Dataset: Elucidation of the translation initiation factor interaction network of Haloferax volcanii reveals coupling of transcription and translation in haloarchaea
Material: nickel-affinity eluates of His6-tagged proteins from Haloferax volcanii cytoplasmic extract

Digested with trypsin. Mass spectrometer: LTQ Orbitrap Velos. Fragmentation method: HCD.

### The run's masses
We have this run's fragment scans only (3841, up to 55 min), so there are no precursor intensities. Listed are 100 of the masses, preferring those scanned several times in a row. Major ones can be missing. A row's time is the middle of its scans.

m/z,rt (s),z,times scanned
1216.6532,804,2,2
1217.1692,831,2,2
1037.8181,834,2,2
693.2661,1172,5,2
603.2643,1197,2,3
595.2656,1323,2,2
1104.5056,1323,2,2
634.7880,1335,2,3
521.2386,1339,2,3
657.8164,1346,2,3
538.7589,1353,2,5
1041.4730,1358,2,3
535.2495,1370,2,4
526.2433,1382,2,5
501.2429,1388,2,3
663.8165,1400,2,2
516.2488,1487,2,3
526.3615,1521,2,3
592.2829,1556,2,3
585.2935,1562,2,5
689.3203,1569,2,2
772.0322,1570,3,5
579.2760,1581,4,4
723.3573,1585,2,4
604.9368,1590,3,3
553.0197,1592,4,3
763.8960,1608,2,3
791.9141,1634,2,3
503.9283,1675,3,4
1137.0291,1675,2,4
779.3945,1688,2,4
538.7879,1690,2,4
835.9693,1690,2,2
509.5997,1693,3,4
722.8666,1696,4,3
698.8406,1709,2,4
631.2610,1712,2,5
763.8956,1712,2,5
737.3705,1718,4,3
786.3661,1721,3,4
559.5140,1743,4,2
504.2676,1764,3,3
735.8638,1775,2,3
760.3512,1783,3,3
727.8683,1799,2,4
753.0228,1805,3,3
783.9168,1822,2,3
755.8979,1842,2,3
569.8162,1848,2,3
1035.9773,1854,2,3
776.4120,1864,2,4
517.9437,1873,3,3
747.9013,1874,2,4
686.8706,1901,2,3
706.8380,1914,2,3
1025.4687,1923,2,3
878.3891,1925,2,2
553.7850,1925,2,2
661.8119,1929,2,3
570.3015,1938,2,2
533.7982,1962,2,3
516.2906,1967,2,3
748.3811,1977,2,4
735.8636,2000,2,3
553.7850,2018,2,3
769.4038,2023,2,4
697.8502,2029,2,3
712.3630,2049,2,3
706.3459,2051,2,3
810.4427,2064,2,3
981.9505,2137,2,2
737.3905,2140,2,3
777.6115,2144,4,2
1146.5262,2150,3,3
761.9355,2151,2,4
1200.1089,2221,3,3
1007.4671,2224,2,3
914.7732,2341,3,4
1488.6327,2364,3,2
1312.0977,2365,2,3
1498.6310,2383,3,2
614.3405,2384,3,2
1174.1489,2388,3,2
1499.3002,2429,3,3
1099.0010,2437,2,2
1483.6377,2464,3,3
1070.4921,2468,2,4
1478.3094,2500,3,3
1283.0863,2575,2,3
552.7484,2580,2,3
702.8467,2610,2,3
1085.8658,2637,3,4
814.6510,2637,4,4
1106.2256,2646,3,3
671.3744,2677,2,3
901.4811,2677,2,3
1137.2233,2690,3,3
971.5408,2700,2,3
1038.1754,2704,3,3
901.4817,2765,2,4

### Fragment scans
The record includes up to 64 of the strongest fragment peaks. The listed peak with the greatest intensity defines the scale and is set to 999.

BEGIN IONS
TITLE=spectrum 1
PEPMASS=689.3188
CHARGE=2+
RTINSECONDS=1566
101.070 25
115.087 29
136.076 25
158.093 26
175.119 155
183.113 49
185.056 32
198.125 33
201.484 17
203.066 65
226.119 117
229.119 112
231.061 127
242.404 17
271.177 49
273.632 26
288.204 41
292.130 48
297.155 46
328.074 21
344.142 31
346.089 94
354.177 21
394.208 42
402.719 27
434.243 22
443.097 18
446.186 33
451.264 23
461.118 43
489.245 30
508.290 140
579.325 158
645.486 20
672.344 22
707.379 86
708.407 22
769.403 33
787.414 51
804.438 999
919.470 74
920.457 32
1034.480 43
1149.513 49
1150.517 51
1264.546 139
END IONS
Annotated peaks:
  175.119 y1
  288.204 y2
  451.264 y3
  508.290 y4
  579.325 y5
  707.379 y6
  804.438 y7
  402.719 y7²⁺
  919.470 y8
  1034.480 y9
  1149.513 y10
  1264.546 y11
  229.119 b2
  344.142 b3
  158.093 y1-NH3
  271.177 y2-NH3
  434.243 y3-NH3
  787.414 y7-NH3
  394.208 y7-NH3²⁺
  198.125 internal PQ-CO
  203.066 internal DD-CO
  226.119 internal PQ
  231.061 internal DD
  292.130 internal AGY
  297.155 internal PQA
  346.089 internal DDD
  354.177 internal PQAG
  461.118 internal DDDD
  101.070 immonium Q
  136.076 immonium Y
  1150.517 y10 iso1
Best candidate: IDDDDPQAGYLR
Confidence: confident, 99%
From: DUF3209 family protein (GOC85_11635, A0A8T5C829)

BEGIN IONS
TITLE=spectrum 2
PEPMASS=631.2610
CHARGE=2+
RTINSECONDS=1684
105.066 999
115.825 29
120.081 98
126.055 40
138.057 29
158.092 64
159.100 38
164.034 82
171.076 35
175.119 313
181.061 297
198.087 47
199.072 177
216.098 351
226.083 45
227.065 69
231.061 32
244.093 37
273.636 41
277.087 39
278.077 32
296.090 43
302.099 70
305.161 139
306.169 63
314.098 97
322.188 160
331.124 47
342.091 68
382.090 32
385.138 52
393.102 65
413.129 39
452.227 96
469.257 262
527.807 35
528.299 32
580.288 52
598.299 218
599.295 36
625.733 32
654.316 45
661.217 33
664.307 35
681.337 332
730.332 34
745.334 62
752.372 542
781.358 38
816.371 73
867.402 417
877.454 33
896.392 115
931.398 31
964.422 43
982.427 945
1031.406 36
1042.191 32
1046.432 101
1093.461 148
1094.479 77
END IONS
Annotated peaks:
  175.119 y1
  322.188 y2
  469.257 y3
  598.299 y4
  745.334 y5
  816.371 y6
  931.398 y7
  1046.432 y8
  216.098 b2
  331.124 b3
  158.092 y1-NH3
  305.161 y2-NH3
  452.227 y3-NH3
  580.288 y4-H2O
  681.337 y5-CH4SO
  752.372 y6-CH4SO
  867.402 y7-CH4SO
  982.427 y8-CH4SO
  198.087 b2-H2O
  199.072 b2-NH3
  314.098 b3-NH3
  302.099 internal DDA
  120.081 immonium F
Best candidate: SQDDAM[Oxidation]EFFR
Confidence: confident, 99%
From: Heme-binding protein (JK351_12795, A0A8T5CGM3)

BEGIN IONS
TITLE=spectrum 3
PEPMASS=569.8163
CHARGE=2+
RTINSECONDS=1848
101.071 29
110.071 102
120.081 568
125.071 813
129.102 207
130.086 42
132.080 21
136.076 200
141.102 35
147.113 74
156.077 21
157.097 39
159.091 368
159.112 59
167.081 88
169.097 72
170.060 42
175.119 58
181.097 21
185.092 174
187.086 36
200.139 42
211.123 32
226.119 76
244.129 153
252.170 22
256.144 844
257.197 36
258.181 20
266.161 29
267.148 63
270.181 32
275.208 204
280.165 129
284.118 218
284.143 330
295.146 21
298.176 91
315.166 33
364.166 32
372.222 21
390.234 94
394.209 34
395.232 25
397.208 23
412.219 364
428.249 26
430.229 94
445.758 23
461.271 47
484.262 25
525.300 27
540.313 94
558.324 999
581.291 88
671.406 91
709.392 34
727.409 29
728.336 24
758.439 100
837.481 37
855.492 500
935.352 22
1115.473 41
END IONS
Annotated peaks:
  147.113 y1
  275.208 y2
  390.234 y3
  461.271 y4
  558.324 y5
  671.406 y6
  758.439 y7
  855.492 y8
  428.249 y8²⁺
  129.102 y1-H2O
  130.086 y1-NH3
  257.197 y2-H2O
  258.181 y2-NH3
  372.222 y3-H2O
  540.313 y5-H2O
  837.481 y8-H2O
  256.144 a2
  141.102 internal PA-CO
  157.097 internal PS-CO
  167.081 internal PS-H2O
  169.097 internal PA
  185.092 internal PS
  244.129 internal DK
  280.165 internal PSI-H2O
  298.176 internal PSI
  315.166 internal ADK
  397.208 internal IPAD
  412.219 internal PADK
  581.291 internal PSIPAD
  159.091 immonium W
Best candidate: PWPSIPADKK
Confidence: confident, 98%
From: Dihydrofolate reductase HdrA (hdrA, P15093)

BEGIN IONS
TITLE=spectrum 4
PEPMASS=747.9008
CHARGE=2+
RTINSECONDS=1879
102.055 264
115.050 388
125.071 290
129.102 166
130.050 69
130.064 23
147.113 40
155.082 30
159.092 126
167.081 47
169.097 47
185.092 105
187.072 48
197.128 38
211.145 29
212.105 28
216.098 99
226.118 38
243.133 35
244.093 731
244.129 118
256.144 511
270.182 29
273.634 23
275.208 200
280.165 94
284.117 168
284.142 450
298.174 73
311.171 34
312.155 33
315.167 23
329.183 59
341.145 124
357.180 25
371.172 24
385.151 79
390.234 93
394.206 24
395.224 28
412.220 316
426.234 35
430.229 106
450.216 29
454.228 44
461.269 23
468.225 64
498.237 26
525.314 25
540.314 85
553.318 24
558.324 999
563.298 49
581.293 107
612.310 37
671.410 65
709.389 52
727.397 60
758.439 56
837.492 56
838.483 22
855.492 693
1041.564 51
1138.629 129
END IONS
Compared with scan 3, the neutral mass is about 356.17 Da heavier. Shared peaks include scan 3's y1, y2, y3, y4, y5, y6, y7 and y8.
Annotated peaks:
  147.113 y1
  275.208 y2
  390.234 y3
  461.269 y4
  558.324 y5
  671.410 y6
  758.439 y7
  855.492 y8
  1041.564 y9
  1138.629 y10
  187.072 b2
  244.093 b3
  357.180 b4
  454.228 b5
  129.102 y1-H2O
  540.314 y5-H2O
  837.492 y8-H2O
  102.055 a1
  216.098 a3
  329.183 a4
  426.234 a5
  115.050 internal GG
  167.081 internal PS-H2O
  169.097 internal PA
  185.092 internal PS
  211.145 internal LP
  244.129 internal DK
  280.165 internal PSI-H2O
  298.174 internal PSI
  315.167 internal ADK
  371.172 internal WPS
  412.220 internal PADK
  468.225 internal PWPS
  581.293 internal PSIPAD
  159.092 immonium W
Best candidate: EGGLPWPSIPADKK
Confidence: leaning, 75%
Alternative assignments: other [doubtful, 25%]

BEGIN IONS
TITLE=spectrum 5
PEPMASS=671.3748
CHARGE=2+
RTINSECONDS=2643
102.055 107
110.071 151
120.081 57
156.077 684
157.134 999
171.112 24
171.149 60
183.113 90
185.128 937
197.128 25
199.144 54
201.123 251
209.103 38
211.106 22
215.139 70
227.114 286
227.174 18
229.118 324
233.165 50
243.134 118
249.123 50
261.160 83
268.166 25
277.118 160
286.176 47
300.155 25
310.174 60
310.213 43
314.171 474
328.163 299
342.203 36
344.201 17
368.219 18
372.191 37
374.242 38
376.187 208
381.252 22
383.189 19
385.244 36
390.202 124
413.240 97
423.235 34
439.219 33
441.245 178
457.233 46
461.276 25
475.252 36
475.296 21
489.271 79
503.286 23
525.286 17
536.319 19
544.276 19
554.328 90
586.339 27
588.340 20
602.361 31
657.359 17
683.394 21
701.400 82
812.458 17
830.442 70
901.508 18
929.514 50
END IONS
Annotated peaks:
  156.077 y1
  227.114 y2
  328.163 y3
  441.245 y4
  554.328 y5
  701.400 y6
  830.442 y7
  929.514 y8
  185.128 b2
  314.171 b3
  413.240 b4
  901.508 b8
  209.103 y2-H2O
  423.235 y4-H2O
  536.319 y5-H2O
  683.394 y6-H2O
  157.134 a2
  286.176 a3
  385.244 a4
  171.149 internal VV-CO
  197.128 internal LT-H2O
  199.144 internal VV
  201.123 internal EV-CO
  211.106 internal EV-H2O
  215.139 internal LT
  227.174 internal LL
  229.118 internal EV
  233.165 internal FL-CO
  243.134 internal LE
  249.123 internal EF-CO
  261.160 internal FL
  277.118 internal EF
  342.203 internal LEV
  372.191 internal EFL-H2O
  374.242 internal FLL
  376.187 internal VEF
  390.202 internal EFL
  457.233 internal EVVE
  475.252 internal VVEF
  489.271 internal VEFL
  503.286 internal EFLL
  102.055 immonium E
  110.071 immonium H
  120.081 immonium F
Best candidate: ALEVVEFLLTAH
Confidence: confident, 99%
From: ATP-binding protein (JK351_12610, A0A8T5CEP5)

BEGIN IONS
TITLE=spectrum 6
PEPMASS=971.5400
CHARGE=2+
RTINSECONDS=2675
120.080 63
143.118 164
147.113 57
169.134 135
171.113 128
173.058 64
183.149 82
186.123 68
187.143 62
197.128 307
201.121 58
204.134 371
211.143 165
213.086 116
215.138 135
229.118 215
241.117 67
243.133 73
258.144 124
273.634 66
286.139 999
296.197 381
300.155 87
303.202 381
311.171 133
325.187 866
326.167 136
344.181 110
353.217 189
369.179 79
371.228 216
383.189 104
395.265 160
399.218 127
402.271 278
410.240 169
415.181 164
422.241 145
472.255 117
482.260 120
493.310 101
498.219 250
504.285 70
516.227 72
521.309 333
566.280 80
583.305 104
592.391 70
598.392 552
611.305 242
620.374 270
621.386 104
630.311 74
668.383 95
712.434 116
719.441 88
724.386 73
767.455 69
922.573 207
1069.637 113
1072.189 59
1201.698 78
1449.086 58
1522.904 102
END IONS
Annotated peaks:
  147.113 y1
  204.134 y2
  303.202 y3
  402.271 y4
  598.392 y6
  712.434 y7
  922.573 y9
  1069.637 y10
  229.118 b2
  286.139 b3
  186.123 y2-H2O
  611.305 b6-H2O
  724.386 b7-H2O
  201.121 a2
  258.144 a3
  296.197 internal PVV
  300.155 internal GLE
  311.171 internal NPV
  325.187 internal PLN
  344.181 internal LET
  395.265 internal PVVV
  410.240 internal NPVV
  415.181 internal DGLE
  422.241 internal PLNP
  472.255 internal FPLN
  521.309 internal PLNPV
  620.374 internal PLNPVV
  120.080 immonium F
Best candidate: IDGLETLMFPLNPVVVGK
Confidence: confident, 99%
From: Aldo/keto reductase (JK351_04475, A0A8T5CLV1)

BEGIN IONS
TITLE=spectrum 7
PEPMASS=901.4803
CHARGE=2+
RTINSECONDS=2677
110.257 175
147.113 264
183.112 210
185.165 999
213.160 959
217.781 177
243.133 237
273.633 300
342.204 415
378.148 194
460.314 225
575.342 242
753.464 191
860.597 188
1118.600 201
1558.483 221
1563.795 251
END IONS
Annotated peaks:
  147.113 y1
  460.314 y4
  575.342 y5
  1118.600 y10
  213.160 b2
  342.204 b3
  185.165 a2
  243.133 internal LE
Best candidate: VLEVNESSQQIDLSIK
Confidence: fairly confident, 90%
From: Translation initiation factor 2 subunit alpha (eif2a, A0A558G7Y3)

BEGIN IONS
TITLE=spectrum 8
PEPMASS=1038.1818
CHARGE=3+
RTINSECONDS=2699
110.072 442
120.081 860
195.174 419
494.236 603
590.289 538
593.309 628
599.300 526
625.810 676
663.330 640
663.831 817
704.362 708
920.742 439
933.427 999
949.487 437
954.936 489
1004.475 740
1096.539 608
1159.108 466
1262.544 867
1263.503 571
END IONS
Annotated peaks:
  704.362 y6
  933.427 y9
  1004.475 y10
  1262.544 y12
  494.236 b4
  593.309 b5
  949.487 b9
  1096.539 b10
  599.300 b11²⁺
  663.330 b13²⁺
  590.289 b11-H2O²⁺
  625.810 b12-H2O²⁺
  110.072 immonium H
  120.081 immonium F
  663.831 b13²⁺ iso1
Best candidate: NELHVVADAFTAGAVELIEEAGGDAELSER
Confidence: fairly confident, 90%
From: Large ribosomal subunit protein uL15 (rpl15, A0A6C0UYD0)

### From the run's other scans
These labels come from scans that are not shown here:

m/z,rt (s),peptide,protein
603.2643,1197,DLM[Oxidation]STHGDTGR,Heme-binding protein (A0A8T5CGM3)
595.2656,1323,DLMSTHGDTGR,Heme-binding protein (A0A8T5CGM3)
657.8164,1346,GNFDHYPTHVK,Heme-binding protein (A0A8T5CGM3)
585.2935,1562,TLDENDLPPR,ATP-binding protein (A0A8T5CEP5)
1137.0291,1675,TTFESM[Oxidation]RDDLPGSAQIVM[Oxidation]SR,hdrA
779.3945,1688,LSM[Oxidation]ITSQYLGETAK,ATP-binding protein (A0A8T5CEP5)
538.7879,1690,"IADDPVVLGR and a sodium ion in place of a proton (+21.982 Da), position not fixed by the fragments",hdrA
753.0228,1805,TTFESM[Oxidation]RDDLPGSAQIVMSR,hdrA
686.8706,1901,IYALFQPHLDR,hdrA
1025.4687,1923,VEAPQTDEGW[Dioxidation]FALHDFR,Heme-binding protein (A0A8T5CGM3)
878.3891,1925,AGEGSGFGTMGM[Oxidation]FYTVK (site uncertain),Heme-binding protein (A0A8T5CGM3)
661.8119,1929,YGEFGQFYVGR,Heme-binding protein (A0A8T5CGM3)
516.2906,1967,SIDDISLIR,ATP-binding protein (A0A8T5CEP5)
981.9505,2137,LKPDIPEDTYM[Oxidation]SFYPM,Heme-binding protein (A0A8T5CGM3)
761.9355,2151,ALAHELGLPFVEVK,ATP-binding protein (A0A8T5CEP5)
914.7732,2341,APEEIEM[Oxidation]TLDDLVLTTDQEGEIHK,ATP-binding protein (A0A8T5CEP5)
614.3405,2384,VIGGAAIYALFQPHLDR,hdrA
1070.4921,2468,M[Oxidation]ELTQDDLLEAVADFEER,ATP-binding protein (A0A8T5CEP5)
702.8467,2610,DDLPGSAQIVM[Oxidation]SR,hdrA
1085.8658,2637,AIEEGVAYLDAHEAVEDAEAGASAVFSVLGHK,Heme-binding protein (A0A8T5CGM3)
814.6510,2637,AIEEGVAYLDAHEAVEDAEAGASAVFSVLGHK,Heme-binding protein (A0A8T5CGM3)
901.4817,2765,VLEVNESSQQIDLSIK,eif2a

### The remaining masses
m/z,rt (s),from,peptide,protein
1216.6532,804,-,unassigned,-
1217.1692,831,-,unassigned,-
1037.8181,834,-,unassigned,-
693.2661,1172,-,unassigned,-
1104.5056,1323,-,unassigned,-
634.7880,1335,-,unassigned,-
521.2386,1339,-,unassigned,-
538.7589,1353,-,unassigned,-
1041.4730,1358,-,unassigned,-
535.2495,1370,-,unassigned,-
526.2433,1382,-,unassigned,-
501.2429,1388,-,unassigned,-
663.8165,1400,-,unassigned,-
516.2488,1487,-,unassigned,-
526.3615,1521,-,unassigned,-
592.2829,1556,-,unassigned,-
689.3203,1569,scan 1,IDDDDPQAGYLR,DUF3209 family protein (A0A8T5C829)
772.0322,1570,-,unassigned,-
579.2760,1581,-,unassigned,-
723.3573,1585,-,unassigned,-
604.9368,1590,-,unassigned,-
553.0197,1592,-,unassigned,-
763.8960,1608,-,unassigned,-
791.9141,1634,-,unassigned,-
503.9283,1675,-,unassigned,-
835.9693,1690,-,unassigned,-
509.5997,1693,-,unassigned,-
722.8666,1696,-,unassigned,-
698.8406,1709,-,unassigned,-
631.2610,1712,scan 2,SQDDAM[Oxidation]EFFR,Heme-binding protein (A0A8T5CGM3)
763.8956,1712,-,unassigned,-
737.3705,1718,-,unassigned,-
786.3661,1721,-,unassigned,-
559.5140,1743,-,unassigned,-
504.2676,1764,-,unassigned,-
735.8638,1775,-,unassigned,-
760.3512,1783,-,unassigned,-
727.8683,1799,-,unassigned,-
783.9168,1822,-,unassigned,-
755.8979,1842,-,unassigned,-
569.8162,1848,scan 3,PWPSIPADKK,hdrA
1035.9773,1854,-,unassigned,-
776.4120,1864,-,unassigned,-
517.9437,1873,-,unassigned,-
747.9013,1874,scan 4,EGGLPWPSIPADKK (uncertain),-
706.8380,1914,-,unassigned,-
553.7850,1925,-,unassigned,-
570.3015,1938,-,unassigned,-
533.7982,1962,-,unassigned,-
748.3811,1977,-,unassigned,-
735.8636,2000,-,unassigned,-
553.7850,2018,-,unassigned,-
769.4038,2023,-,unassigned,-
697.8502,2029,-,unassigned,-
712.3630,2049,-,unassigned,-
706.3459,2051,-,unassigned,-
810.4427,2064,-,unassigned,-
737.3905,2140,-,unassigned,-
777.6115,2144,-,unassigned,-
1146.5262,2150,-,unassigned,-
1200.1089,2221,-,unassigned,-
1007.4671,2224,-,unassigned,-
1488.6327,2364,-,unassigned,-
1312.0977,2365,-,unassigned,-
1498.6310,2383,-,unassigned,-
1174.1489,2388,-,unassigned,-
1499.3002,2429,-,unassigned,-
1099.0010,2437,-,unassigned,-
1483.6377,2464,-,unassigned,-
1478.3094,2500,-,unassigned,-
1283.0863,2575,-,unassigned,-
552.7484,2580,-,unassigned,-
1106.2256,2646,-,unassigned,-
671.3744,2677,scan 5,ALEVVEFLLTAH,ATP-binding protein (A0A8T5CEP5)
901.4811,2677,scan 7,VLEVNESSQQIDLSIK,eif2a
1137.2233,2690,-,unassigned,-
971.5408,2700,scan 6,IDGLETLMFPLNPVVVGK,Aldo/keto reductase (A0A8T5CLV1)
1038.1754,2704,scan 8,NELHVVADAFTAGAVELIEEAGGDAELSER,rpl15

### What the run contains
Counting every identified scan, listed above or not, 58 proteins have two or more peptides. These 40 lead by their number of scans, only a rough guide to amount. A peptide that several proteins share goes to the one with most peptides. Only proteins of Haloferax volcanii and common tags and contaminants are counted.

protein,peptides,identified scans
"Dihydrofolate reductase HdrA (hdrA, P15093)",34,223
"ATP-binding protein (JK351_12610, A0A8T5CEP5)",39,118
"Heme-binding protein (JK351_12795, A0A8T5CGM3)",30,83
"Elongation factor 1-alpha (tuf, A0A6C0USX6)",28,55
"Deoxyhypusine synthase (JK351_15705, A0A8T5CR17)",13,37
"Aldo/keto reductase (JK351_04475, A0A8T5CLV1)",19,33
"Arginase (rocF, D4GZ04)",12,25
"DUF3209 family protein (GOC85_11635, A0A8T5C829)",14,23
"Trypsin (P00761, Sus scrofa), a common contaminant",9,20
"DNA gyrase subunit B (gyrB, D4GZ01)",17,19
"NAD-dependent epimerase/dehydratase family protein (JK351_11940, A0A8T5C4A5)",12,19
"GTP-binding protein (JK351_06720, A0A8T5CPA8)",11,15
"NAD(P)/FAD-dependent oxidoreductase (JK351_17155, A0A8T5C4U4)",12,14
"Amidohydrolase (JK351_01440, A0A8T5BVU9)",12,13
"Putative nickel-responsive regulator (nikR, A0A558G1C1)",6,13
"Translation initiation factor IF-2 subunit beta (JK351_09905, A0A8T5CMB7)",4,13
"Methylmalonyl Co-A mutase-associated GTPase MeaB (meaB, A0A558G8S4)",11,12
"NAD(P)H-dependent oxidoreductase subunit E (JK351_03005, A0A8T5CJ66)",9,11
"Zinc-dependent alcohol dehydrogenase family protein (JK351_03085, A0A8T5CX06)",7,9
"Conditioned medium-induced protein 2 (cmi2, Q8X276)",7,9
"Molybdenum cofactor biosynthesis protein (JK351_04385, A0A8T5CVB5)",6,9
"Lrp/AsnC family transcriptional regulator (JK351_17830, A0A8T5C575)",4,9
"Translation initiation factor 2 subunit alpha (eif2a, A0A558G7Y3)",2,9
"Helix-turn-helix domain-containing protein (JK351_18535, A0A8T5C8S0)",6,8
"HTR-like protein (FQA18_08190, A0A558GBG9)",5,8
"NADH-quinone oxidoreductase subunit C/D (nuoCD, D4GVF7)",7,7
"CBS domain-containing protein (FQA18_03875, A0A558GDP7)",6,7
"Ornithine cyclodeaminase (JK351_03835, A0A8T5BWY1)",5,7
"Cobyrinate a,c-diamide synthase (cbiA, A0A384L560)",6,6
"S1 RNA-binding domain-containing protein (JK352_11595, A0A8T5CZ79)",5,5
"Large ribosomal subunit protein uL15 (rpl15, A0A6C0UYD0)",5,5
"Extracellular solute-binding protein (JK351_04630, A0A8T5CLX9)",4,5
"Alpha/beta hydrolase family protein (JK351_09940, A0A8T5C0D8)",4,5
"DNA starvation/stationary phase protection protein (FQA18_13125, A0A6C0UPM3)",4,5
"Transcriptional regulator (FQA18_17945, A0A558FYM5)",4,5
"PGF-pre-PGF domain-containing protein (JK351_08590, A0A8T5CXH3)",4,4
"DNA-directed RNA polymerase subunit Rpo1N (rpo1N, A0A558GC89)",4,4
"DUF2437 domain-containing protein (FQA18_02805, A0A558GEA2)",4,4
"Uncharacterized protein (JK351_12400, A0A8T5CMQ5)",3,4
"Thermosome subunit 2 (cct2, O30560)",3,3